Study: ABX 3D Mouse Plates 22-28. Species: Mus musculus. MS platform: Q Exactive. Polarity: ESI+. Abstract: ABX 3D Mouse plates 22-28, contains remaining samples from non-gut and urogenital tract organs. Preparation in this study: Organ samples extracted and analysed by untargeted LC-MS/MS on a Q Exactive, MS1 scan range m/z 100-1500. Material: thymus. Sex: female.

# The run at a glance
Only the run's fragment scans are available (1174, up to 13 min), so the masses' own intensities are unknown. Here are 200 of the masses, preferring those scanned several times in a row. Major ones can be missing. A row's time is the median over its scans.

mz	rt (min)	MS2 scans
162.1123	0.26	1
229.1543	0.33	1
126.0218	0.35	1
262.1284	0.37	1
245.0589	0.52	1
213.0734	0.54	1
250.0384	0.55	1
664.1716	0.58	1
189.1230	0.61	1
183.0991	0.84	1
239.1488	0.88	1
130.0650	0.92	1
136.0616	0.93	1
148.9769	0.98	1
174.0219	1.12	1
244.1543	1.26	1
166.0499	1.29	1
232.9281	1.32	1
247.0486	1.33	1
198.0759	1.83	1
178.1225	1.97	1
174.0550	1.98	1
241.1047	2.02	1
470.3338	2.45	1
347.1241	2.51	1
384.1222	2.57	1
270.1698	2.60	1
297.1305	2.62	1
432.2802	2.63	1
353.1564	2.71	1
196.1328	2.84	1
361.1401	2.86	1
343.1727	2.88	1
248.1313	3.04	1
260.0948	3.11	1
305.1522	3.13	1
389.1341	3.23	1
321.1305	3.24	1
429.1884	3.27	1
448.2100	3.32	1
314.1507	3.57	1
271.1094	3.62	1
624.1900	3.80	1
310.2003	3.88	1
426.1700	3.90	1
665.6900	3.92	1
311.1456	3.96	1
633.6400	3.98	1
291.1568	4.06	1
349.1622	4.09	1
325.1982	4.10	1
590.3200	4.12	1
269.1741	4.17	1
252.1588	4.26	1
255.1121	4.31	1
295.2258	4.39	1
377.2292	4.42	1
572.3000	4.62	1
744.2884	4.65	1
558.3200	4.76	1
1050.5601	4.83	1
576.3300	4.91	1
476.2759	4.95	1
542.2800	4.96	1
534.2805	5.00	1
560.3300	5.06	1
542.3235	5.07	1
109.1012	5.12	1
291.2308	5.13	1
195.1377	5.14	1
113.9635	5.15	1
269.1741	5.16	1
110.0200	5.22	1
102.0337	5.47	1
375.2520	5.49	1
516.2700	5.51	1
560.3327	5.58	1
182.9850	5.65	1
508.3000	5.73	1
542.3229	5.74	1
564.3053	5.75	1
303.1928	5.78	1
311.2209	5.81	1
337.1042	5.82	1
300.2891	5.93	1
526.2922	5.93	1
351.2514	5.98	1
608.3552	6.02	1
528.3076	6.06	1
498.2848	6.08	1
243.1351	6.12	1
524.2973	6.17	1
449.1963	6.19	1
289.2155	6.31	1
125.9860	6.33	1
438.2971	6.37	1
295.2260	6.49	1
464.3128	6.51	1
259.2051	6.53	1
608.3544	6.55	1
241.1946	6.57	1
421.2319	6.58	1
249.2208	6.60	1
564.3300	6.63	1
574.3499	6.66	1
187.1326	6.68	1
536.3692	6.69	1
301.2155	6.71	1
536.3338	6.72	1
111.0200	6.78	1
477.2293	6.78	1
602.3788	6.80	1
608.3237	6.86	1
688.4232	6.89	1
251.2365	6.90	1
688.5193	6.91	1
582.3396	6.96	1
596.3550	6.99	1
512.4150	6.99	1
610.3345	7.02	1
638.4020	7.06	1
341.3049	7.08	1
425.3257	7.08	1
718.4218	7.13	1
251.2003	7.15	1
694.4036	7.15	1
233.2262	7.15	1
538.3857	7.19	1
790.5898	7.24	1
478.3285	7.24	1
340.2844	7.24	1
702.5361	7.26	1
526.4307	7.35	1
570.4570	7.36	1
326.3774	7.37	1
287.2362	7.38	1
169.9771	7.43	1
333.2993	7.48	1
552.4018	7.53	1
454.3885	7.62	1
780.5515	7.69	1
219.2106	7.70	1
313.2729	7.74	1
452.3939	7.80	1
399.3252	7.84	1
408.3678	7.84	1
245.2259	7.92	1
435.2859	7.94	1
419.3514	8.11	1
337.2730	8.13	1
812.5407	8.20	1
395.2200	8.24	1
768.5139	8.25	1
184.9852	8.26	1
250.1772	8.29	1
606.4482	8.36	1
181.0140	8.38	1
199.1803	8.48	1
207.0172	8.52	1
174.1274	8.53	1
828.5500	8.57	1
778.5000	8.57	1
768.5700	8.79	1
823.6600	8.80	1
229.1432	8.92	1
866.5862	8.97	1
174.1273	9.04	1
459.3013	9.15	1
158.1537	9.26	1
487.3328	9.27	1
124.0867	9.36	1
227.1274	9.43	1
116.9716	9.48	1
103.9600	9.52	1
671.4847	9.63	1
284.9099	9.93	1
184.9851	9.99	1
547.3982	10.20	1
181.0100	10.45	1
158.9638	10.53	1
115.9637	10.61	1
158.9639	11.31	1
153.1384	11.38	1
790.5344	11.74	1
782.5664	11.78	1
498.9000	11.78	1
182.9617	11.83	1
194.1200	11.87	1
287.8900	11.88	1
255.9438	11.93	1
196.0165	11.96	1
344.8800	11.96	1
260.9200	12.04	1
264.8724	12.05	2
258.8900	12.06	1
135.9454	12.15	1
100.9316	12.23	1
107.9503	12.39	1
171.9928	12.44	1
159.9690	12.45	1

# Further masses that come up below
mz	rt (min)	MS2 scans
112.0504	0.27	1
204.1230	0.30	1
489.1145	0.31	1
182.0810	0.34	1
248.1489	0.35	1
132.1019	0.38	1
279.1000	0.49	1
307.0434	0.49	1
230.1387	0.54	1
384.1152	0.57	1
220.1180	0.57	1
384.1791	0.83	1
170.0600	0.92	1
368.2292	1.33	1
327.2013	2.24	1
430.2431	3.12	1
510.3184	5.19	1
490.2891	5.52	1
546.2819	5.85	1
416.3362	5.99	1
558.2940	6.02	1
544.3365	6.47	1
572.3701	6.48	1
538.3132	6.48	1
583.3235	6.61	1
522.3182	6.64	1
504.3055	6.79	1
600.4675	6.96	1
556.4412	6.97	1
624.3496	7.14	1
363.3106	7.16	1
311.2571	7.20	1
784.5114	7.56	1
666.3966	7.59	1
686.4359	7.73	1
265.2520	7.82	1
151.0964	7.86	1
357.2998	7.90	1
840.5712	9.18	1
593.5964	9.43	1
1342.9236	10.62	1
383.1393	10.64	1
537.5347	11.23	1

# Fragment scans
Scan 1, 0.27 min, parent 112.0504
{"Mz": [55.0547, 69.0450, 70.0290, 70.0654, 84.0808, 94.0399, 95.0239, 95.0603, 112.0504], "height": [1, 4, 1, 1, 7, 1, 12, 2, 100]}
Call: Neutral losses: NH3 to 95.0239, H2O to 94.0399, HNCO to 69.0450. Assigned product ions: 95.0239 C4H3N2O+, 69.0450 C3H5N2+. [M+H]+ of C4H5N3O, probably Cytosine, N=c1ccnc(O)[nH]1. Confidence 0.76. Class: Diazines.
Possible structures for C4H5N3O [M+H]+ (probability): Cytosine, N=c1ccnc(O)[nH]1: 0.76; not listed: 0.24

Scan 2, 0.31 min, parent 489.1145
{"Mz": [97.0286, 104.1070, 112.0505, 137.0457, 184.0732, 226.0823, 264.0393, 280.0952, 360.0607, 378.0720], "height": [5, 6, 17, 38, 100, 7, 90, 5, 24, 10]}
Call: Level 2: Citicoline | C14H26N4O11P2 | [M+H]+ | C[N+](C)(C)CCOP(=O)([O-])OP(=O)(O)OCC1OC(n2ccc(N)nc2=O)C(O)C1O Stereochemistry is not determined. (Nucleosides, nucleotides, and analogues / Pyrimidine nucleotides)

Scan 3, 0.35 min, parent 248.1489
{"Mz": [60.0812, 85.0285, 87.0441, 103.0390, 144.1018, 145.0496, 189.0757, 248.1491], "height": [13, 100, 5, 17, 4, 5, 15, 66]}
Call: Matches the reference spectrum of CAR 4:0;O: C11H21NO5, ion [M+H]+. Belongs to acylcarnitine.

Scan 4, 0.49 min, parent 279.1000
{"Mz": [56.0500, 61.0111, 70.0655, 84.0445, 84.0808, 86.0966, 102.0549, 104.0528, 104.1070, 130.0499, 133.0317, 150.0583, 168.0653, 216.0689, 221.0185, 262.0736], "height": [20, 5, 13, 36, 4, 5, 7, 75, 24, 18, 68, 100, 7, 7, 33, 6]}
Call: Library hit: gamma-Glutamylmethionine; C10H18N2O5S; [M+H]+; O=C(CCC(N)C(=O)O)NC(CCSC)C(=O)O. Compound class: Organic acids and derivatives > Carboxylic acids and derivatives.

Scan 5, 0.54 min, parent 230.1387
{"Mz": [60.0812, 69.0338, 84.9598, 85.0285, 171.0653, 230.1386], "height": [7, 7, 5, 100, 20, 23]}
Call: Assigned product ions: 171.0653 C8H11O4+, 85.0285 C4H5O2+, 69.0338 C4H5O+, 60.0812 C3H10N+. Fragments are those of a acylcarnitine. Mass fits CAR 4:1, C11H19NO4, as [M+H]+.

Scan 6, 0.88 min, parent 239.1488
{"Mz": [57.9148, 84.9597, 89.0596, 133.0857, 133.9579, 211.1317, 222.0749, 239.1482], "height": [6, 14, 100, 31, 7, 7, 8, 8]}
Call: [M+H]+ of C10H22O6, probably pentaethylene glycol, OCCOCCOCCOCCOCCO. Confidence 0.73. Class: Organooxygen compounds.
Possible structures for C10H22O6 [M+H]+ (probability): pentaethylene glycol, OCCOCCOCCOCCOCCO: 0.73; not listed: 0.27

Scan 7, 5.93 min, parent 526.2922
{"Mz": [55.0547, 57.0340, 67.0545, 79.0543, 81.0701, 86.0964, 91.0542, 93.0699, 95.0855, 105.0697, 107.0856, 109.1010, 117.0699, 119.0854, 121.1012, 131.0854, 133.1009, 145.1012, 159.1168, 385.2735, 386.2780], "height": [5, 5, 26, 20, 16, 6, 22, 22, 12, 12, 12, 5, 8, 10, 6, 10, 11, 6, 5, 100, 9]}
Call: LPE 22:6, C27H44NO7P, [M+H]+; lysophosphatidylethanolamine by its class-specific fragments.

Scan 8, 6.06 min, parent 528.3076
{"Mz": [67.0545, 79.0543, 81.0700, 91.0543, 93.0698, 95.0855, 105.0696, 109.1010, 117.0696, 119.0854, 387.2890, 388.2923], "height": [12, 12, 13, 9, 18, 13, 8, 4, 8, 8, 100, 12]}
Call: Fragment formulas: 387.2890 C25H39O3+, 95.0855 C7H11+, 93.0698 C7H9+. Lipid: LPE 22:5 (C27H46NO7P, [M+H]+).

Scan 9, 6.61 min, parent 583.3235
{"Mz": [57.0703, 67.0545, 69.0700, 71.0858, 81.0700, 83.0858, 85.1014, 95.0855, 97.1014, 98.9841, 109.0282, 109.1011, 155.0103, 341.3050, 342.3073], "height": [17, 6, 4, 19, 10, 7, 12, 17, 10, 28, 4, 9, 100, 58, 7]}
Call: Likely the lipid LPI 18:0 (C27H53O12P, [M+H-H2O]+). Confidence 0.81.

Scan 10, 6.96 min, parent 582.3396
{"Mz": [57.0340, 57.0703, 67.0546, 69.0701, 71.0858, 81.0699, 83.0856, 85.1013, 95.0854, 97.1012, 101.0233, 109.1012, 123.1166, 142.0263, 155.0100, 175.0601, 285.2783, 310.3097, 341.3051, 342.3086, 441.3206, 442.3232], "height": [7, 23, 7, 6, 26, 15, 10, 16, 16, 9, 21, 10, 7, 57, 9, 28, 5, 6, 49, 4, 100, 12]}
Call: Neutral losses: C2H8NO4P to 441.3206. A weak lead: PE 22:1;O2, C27H52NO10P, [M+H]+. Confidence 0.89.

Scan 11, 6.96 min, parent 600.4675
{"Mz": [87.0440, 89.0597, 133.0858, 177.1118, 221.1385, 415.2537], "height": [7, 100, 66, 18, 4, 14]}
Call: Fragment formulas: 415.2537 C18H39O10+, 177.1118 C8H17O4+, 133.0858 C6H13O3+, 89.0597 C4H9O2+. Likely Polidocanol, CCCCCCCCCCCCOCCOCCOCCOCCOCCOCCOCCOCCOCCO or a close isomer (C30H62O10, [M+NH4]+). Confidence 0.86. Class: Organooxygen compounds.

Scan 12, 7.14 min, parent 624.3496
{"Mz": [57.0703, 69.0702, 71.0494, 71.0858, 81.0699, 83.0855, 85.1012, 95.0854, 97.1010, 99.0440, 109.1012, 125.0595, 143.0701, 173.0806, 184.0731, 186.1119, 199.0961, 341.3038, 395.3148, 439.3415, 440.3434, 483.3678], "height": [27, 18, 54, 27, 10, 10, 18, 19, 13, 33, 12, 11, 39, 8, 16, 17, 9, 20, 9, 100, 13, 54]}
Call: Peaks explained: 483.3678 C28H51O6+, 439.3415 C26H47O5+. A weak lead: PS 23:1;O, C29H54NO11P, [M+H]+. Confidence 0.70.

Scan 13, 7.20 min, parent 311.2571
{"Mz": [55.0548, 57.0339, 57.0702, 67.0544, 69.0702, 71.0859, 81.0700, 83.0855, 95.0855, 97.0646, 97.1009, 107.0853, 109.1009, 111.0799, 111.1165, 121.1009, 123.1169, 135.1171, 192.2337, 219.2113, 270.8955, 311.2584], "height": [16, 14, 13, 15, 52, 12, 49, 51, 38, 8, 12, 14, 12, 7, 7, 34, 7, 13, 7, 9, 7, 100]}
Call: Peaks explained: 83.0855 C6H11+, 81.0700 C6H9+, 69.0702 C5H9+. A weak lead: MG 16:1, C19H36O4, [M+H-H2O]+. Confidence 0.52.

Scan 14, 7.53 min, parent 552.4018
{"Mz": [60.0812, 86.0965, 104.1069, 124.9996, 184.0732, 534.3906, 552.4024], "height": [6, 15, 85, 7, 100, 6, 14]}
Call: LPC 20:0, C28H58NO7P, [M+H]+; lysophosphatidylcholine by its class-specific fragments.

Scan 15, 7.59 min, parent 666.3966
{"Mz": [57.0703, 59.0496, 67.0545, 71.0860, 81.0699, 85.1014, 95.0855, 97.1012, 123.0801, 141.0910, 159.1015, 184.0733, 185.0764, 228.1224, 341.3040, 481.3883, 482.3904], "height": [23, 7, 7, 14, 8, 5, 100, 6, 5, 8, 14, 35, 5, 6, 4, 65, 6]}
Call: A weak lead: PS 26:1;O, C32H60NO11P, [M+H]+. Confidence 0.73.

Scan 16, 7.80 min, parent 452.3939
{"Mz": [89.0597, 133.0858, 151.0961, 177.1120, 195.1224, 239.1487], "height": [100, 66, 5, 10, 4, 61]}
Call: Likely CCCCCCCCCCCCCCOCCOCCOCCOCCOCCO or a close isomer (C24H50O6, [M+NH4]+). Confidence 0.75. Class: Organooxygen compounds.

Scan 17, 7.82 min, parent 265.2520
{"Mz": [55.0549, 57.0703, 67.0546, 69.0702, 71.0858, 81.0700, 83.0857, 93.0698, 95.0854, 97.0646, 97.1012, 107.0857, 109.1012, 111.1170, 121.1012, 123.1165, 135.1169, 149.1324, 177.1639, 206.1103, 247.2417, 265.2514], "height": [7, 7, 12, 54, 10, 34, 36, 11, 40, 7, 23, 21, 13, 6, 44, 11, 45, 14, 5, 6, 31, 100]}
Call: Fragment formulas: 135.1169 C10H15+, 121.1012 C9H13+, 69.0702 C5H9+. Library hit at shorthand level: FA 18:1 | C18H34O2 | [M+H-H2O]+. (fatty acid)

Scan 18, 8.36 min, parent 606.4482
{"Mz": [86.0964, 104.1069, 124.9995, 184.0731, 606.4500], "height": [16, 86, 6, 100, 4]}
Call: Level 3: LPC 24:1 | C32H64NO7P | [M+H]+.

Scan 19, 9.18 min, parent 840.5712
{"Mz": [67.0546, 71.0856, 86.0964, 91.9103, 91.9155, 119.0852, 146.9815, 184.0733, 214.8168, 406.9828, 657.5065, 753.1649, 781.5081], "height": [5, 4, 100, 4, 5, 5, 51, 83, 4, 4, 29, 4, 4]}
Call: A weak lead: PC 36:2;O2, C44H84NO10P, [M+Na]+. This ion alone may not settle the call. Confidence 0.59.

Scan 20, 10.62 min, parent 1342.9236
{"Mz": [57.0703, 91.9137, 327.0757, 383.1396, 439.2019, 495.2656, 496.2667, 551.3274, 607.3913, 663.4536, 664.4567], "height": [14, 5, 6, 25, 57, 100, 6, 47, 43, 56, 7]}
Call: [2M+NH4]+ of C42H63O4P, probably Tris(2,4-di-tert-butylphenyl)phosphate, CC(C)(C)c1ccc(OP(=O)(Oc2ccc(C(C)(C)C)cc2C(C)(C)C)Oc2ccc(C(C)(C)C)cc2C(C)(C)C)c(C(C)(C)C)c1. Confidence 0.77. Class: Organic phosphoric acids and derivatives. This ion alone may not settle the call.

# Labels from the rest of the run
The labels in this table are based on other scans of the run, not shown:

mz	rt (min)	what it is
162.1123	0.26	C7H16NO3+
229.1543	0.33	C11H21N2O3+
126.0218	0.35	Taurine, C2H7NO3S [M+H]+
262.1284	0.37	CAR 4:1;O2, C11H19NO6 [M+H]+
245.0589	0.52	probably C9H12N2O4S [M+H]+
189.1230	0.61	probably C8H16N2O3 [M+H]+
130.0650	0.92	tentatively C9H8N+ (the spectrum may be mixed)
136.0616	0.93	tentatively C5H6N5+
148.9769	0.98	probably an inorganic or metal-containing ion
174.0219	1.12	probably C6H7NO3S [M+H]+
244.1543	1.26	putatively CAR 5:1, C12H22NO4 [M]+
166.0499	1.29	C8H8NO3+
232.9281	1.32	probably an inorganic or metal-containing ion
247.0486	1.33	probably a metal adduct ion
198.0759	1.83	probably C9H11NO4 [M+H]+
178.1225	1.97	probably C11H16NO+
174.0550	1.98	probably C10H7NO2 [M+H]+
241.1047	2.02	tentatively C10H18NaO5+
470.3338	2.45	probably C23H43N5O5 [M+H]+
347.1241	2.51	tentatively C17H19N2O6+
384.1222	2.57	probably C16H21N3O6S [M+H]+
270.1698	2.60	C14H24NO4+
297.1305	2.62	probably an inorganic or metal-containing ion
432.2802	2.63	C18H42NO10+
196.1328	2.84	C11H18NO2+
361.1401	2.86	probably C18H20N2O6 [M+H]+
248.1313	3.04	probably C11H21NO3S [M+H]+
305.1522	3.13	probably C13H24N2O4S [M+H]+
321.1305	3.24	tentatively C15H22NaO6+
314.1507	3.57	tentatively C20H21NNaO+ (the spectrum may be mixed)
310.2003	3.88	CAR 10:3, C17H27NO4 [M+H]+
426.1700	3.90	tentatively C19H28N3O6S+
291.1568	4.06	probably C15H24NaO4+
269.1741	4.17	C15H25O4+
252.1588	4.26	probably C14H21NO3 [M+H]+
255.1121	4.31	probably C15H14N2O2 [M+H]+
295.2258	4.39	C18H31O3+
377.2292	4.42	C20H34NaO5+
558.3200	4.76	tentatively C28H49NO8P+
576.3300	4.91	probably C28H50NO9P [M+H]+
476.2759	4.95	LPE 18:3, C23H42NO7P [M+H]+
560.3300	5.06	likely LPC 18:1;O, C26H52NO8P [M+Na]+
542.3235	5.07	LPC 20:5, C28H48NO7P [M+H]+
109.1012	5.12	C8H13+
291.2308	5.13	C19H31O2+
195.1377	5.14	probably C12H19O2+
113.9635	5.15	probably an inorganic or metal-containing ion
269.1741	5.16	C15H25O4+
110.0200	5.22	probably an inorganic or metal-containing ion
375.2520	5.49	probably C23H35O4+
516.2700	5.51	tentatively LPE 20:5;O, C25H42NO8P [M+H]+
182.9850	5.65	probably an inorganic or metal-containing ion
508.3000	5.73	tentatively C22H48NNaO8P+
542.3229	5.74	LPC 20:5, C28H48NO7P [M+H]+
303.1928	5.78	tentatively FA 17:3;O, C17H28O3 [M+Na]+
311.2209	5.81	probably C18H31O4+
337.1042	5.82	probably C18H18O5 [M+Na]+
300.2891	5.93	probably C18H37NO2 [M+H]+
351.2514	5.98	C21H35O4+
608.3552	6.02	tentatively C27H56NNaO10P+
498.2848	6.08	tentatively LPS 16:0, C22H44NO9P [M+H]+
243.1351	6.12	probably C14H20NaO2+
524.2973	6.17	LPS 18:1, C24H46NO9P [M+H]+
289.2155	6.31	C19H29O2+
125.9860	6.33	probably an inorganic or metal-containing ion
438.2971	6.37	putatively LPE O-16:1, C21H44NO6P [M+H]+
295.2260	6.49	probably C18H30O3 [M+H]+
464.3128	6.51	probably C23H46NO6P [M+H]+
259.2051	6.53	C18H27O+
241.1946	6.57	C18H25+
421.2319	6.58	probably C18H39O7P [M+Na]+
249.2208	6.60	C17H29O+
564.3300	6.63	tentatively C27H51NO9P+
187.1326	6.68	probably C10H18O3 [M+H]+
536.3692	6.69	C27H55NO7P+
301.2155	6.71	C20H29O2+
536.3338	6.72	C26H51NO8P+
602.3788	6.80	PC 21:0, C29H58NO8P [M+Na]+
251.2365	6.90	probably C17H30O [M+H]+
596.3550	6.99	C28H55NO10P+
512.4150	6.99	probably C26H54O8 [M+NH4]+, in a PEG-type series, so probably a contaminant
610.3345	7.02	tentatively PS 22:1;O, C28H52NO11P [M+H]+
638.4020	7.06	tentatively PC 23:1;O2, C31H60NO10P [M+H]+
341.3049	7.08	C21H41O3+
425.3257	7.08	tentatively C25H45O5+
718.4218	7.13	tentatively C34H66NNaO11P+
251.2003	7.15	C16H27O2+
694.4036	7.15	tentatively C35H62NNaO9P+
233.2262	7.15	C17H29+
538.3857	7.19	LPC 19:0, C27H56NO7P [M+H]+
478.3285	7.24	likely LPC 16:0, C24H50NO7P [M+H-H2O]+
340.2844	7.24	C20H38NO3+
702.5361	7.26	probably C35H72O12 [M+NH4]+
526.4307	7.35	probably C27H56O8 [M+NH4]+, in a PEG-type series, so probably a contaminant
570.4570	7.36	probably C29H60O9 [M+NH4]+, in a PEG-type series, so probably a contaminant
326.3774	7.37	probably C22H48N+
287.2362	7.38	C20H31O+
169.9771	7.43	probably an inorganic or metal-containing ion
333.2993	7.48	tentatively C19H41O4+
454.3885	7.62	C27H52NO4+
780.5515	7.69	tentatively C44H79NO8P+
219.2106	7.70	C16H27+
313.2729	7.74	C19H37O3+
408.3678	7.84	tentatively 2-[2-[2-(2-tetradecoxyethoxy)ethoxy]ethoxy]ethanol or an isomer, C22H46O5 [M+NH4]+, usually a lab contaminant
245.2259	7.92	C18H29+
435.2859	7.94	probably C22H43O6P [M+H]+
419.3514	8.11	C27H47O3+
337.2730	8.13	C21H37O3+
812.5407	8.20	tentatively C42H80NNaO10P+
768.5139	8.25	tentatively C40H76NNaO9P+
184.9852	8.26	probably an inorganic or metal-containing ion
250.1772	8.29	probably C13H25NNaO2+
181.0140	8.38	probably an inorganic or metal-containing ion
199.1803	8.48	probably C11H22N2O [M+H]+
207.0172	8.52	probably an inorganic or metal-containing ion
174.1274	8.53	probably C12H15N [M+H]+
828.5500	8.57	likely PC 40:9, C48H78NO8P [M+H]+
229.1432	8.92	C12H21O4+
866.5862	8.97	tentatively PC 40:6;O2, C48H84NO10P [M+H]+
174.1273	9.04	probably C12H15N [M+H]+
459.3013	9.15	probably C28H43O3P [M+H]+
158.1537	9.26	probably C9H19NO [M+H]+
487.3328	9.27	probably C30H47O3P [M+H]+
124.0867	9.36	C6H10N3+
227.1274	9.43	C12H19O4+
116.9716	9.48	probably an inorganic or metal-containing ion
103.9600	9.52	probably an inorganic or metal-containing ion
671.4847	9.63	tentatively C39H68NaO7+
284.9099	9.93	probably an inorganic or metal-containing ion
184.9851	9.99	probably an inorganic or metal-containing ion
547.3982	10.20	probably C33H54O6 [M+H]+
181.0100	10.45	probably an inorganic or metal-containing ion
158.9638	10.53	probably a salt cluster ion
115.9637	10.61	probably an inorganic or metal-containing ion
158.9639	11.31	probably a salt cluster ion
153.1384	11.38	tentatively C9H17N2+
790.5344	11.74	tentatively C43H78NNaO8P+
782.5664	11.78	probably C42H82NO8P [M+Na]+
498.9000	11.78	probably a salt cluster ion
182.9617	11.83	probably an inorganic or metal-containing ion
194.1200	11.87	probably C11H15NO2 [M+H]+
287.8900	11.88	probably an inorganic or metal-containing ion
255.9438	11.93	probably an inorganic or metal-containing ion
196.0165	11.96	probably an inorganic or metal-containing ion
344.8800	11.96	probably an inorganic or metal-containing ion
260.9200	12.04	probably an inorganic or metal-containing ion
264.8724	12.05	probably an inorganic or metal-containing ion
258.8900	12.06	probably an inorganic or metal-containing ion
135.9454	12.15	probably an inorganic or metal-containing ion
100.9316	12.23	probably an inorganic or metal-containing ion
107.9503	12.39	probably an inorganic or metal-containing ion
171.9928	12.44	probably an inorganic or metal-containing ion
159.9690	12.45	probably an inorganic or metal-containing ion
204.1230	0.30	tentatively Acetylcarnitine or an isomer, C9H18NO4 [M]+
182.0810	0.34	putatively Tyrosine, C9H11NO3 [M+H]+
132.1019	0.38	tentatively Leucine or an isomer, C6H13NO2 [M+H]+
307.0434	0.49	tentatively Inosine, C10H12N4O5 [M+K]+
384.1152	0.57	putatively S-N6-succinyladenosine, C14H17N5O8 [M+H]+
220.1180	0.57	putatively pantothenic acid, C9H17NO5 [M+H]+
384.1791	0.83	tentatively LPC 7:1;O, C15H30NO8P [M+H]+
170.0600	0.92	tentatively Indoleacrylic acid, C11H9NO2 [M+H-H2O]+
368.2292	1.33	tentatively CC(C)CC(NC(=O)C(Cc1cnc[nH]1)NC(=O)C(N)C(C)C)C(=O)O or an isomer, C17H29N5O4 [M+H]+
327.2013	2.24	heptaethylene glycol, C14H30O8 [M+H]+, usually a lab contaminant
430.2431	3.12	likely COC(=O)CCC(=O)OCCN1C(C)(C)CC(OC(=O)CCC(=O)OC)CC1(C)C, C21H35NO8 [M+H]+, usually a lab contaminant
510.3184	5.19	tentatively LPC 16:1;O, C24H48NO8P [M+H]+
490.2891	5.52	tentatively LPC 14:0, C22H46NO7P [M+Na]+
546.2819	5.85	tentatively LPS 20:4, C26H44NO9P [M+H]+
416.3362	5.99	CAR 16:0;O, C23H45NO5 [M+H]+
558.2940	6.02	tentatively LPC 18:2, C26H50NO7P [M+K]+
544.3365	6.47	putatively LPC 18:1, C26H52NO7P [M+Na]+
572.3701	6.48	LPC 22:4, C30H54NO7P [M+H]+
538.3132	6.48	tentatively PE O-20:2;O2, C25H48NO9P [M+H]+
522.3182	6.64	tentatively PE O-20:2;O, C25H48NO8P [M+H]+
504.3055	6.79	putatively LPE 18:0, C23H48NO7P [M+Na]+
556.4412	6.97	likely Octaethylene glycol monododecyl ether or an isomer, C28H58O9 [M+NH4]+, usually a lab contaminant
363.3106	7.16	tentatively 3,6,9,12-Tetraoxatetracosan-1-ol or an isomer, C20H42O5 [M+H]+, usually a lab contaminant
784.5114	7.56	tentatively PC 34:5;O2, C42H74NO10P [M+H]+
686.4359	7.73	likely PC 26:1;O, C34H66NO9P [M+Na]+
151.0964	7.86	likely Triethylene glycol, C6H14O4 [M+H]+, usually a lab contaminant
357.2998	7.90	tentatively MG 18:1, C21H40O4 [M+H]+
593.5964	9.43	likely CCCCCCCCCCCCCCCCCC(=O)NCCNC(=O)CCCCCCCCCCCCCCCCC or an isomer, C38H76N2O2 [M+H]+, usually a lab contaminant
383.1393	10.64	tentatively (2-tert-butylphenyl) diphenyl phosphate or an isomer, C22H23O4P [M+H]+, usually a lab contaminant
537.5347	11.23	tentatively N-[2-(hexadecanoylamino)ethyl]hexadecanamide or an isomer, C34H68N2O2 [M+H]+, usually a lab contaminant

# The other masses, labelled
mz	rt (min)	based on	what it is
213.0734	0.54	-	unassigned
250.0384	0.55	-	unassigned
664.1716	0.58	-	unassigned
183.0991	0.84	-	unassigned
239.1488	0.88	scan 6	likely pentaethylene glycol, C10H22O6 [M+H]+, usually a lab contaminant
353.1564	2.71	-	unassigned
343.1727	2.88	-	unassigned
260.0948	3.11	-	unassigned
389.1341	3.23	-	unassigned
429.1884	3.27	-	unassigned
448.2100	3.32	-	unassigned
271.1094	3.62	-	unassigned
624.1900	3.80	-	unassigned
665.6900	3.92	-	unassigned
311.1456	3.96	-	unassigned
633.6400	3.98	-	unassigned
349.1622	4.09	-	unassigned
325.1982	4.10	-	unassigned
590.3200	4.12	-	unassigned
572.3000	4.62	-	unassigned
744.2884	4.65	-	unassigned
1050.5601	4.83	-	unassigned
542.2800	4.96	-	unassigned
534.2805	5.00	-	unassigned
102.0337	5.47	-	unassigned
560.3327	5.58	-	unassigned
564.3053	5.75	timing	probably [M+Na]+ of the molecule that gives 542.3229 (LPC 20:5)
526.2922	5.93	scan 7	LPE 22:6, C27H44NO7P [M+H]+
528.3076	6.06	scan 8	LPE 22:5, C27H46NO7P [M+H]+
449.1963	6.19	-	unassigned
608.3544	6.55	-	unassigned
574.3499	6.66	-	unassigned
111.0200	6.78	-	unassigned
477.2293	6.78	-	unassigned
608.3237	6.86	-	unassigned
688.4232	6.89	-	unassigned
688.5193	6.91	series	likely a PEG-type polymer or detergent, one of a series 44.026 Da apart in neutral mass
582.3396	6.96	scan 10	tentatively PE 22:1;O2, C27H52NO10P [M+H]+
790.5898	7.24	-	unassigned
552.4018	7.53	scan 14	LPC 20:0, C28H58NO7P [M+H]+
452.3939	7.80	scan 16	likely CCCCCCCCCCCCCCOCCOCCOCCOCCOCCO or an isomer, C24H50O6 [M+NH4]+, usually a lab contaminant
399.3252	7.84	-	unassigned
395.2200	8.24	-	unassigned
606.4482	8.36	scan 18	LPC 24:1, C32H64NO7P [M+H]+
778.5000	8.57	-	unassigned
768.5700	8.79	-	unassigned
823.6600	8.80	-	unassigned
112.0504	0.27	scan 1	likely Cytosine, C4H5N3O [M+H]+
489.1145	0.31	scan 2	putatively Citicoline, C14H26N4O11P2 [M+H]+
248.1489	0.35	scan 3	putatively CAR 4:0;O, C11H21NO5 [M+H]+
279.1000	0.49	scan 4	putatively gamma-Glutamylmethionine, C10H18N2O5S [M+H]+
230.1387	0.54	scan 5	CAR 4:1, C11H19NO4 [M+H]+
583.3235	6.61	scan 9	likely LPI 18:0, C27H53O12P [M+H-H2O]+
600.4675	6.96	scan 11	likely Polidocanol or an isomer, C30H62O10 [M+NH4]+, usually a lab contaminant
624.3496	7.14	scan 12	tentatively PS 23:1;O, C29H54NO11P [M+H]+
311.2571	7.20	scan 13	tentatively MG 16:1, C19H36O4 [M+H-H2O]+
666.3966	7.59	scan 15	tentatively PS 26:1;O, C32H60NO11P [M+H]+
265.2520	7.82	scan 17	putatively FA 18:1, C18H34O2 [M+H-H2O]+
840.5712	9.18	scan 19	tentatively PC 36:2;O2, C44H84NO10P [M+Na]+
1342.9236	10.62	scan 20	likely Tris(2,4-di-tert-butylphenyl)phosphate, C42H63O4P [2M+NH4]+, usually a lab contaminant

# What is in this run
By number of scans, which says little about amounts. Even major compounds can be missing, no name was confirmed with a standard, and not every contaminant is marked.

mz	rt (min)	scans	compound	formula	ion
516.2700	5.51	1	tentatively LPE 20:5;O	C25H42NO8P	[M+H]+
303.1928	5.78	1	tentatively FA 17:3;O	C17H28O3	[M+Na]+
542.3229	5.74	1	LPC 20:5	C28H48NO7P	[M+H]+
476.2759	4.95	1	LPE 18:3	C23H42NO7P	[M+H]+
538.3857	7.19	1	LPC 19:0	C27H56NO7P	[M+H]+
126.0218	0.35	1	Taurine	C2H7NO3S	[M+H]+
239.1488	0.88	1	likely pentaethylene glycol, usually a lab contaminant	C10H22O6	[M+H]+
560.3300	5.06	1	likely LPC 18:1;O	C26H52NO8P	[M+Na]+
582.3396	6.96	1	tentatively PE 22:1;O2	C27H52NO10P	[M+H]+
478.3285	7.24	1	likely LPC 16:0	C24H50NO7P	[M+H-H2O]+
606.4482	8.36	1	LPC 24:1	C32H64NO7P	[M+H]+
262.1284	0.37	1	CAR 4:1;O2	C11H19NO6	[M+H]+
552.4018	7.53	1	LPC 20:0	C28H58NO7P	[M+H]+
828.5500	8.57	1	likely PC 40:9	C48H78NO8P	[M+H]+
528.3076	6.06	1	LPE 22:5	C27H46NO7P	[M+H]+
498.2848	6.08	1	tentatively LPS 16:0	C22H44NO9P	[M+H]+
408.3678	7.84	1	tentatively 2-[2-[2-(2-tetradecoxyethoxy)ethoxy]ethoxy]ethanol or an isomer, usually a lab contaminant	C22H46O5	[M+NH4]+
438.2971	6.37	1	putatively LPE O-16:1	C21H44NO6P	[M+H]+
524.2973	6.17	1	LPS 18:1	C24H46NO9P	[M+H]+
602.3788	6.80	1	PC 21:0	C29H58NO8P	[M+Na]+
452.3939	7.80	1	likely CCCCCCCCCCCCCCOCCOCCOCCOCCOCCO or an isomer, usually a lab contaminant	C24H50O6	[M+NH4]+
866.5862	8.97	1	tentatively PC 40:6;O2	C48H84NO10P	[M+H]+
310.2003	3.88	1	CAR 10:3	C17H27NO4	[M+H]+
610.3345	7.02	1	tentatively PS 22:1;O	C28H52NO11P	[M+H]+
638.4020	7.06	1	tentatively PC 23:1;O2	C31H60NO10P	[M+H]+
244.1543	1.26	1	putatively CAR 5:1	C12H22NO4	[M]+
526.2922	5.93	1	LPE 22:6	C27H44NO7P	[M+H]+
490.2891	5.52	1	tentatively LPC 14:0	C22H46NO7P	[M+Na]+
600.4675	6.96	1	likely Polidocanol or an isomer, usually a lab contaminant	C30H62O10	[M+NH4]+
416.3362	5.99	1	CAR 16:0;O	C23H45NO5	[M+H]+
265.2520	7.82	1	putatively FA 18:1	C18H34O2	[M+H-H2O]+
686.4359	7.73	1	likely PC 26:1;O	C34H66NO9P	[M+Na]+
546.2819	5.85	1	tentatively LPS 20:4	C26H44NO9P	[M+H]+
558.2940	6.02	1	tentatively LPC 18:2	C26H50NO7P	[M+K]+
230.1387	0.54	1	CAR 4:1	C11H19NO4	[M+H]+
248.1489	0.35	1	putatively CAR 4:0;O	C11H21NO5	[M+H]+
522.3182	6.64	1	tentatively PE O-20:2;O	C25H48NO8P	[M+H]+
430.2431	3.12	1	likely COC(=O)CCC(=O)OCCN1C(C)(C)CC(OC(=O)CCC(=O)OC)CC1(C)C, usually a lab contaminant	C21H35NO8	[M+H]+
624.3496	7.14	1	tentatively PS 23:1;O	C29H54NO11P	[M+H]+
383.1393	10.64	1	tentatively (2-tert-butylphenyl) diphenyl phosphate or an isomer, usually a lab contaminant	C22H23O4P	[M+H]+
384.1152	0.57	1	putatively S-N6-succinyladenosine	C14H17N5O8	[M+H]+
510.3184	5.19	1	tentatively LPC 16:1;O	C24H48NO8P	[M+H]+
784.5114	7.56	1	tentatively PC 34:5;O2	C42H74NO10P	[M+H]+
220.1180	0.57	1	putatively pantothenic acid	C9H17NO5	[M+H]+
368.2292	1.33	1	tentatively CC(C)CC(NC(=O)C(Cc1cnc[nH]1)NC(=O)C(N)C(C)C)C(=O)O or an isomer	C17H29N5O4	[M+H]+
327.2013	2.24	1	heptaethylene glycol, usually a lab contaminant	C14H30O8	[M+H]+
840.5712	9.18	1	tentatively PC 36:2;O2	C44H84NO10P	[M+Na]+
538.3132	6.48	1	tentatively PE O-20:2;O2	C25H48NO9P	[M+H]+
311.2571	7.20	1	tentatively MG 16:1	C19H36O4	[M+H-H2O]+
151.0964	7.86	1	likely Triethylene glycol, usually a lab contaminant	C6H14O4	[M+H]+
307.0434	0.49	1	tentatively Inosine	C10H12N4O5	[M+K]+
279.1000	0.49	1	putatively gamma-Glutamylmethionine	C10H18N2O5S	[M+H]+
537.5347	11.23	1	tentatively N-[2-(hexadecanoylamino)ethyl]hexadecanamide or an isomer, usually a lab contaminant	C34H68N2O2	[M+H]+
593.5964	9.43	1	likely CCCCCCCCCCCCCCCCCC(=O)NCCNC(=O)CCCCCCCCCCCCCCCCC or an isomer, usually a lab contaminant	C38H76N2O2	[M+H]+
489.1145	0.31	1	putatively Citicoline	C14H26N4O11P2	[M+H]+
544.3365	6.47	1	putatively LPC 18:1	C26H52NO7P	[M+Na]+
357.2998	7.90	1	tentatively MG 18:1	C21H40O4	[M+H]+
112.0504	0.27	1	likely Cytosine	C4H5N3O	[M+H]+
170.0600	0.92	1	tentatively Indoleacrylic acid	C11H9NO2	[M+H-H2O]+
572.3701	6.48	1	LPC 22:4	C30H54NO7P	[M+H]+
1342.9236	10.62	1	likely Tris(2,4-di-tert-butylphenyl)phosphate, usually a lab contaminant	C42H63O4P	[2M+NH4]+
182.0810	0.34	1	putatively Tyrosine	C9H11NO3	[M+H]+
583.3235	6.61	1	likely LPI 18:0	C27H53O12P	[M+H-H2O]+
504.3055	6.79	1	putatively LPE 18:0	C23H48NO7P	[M+Na]+
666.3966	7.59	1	tentatively PS 26:1;O	C32H60NO11P	[M+H]+
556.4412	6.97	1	likely Octaethylene glycol monododecyl ether or an isomer, usually a lab contaminant	C28H58O9	[M+NH4]+
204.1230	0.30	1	tentatively Acetylcarnitine or an isomer	C9H18NO4	[M]+
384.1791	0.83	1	tentatively LPC 7:1;O	C15H30NO8P	[M+H]+
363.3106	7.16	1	tentatively 3,6,9,12-Tetraoxatetracosan-1-ol or an isomer, usually a lab contaminant	C20H42O5	[M+H]+
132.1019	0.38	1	tentatively Leucine or an isomer	C6H13NO2	[M+H]+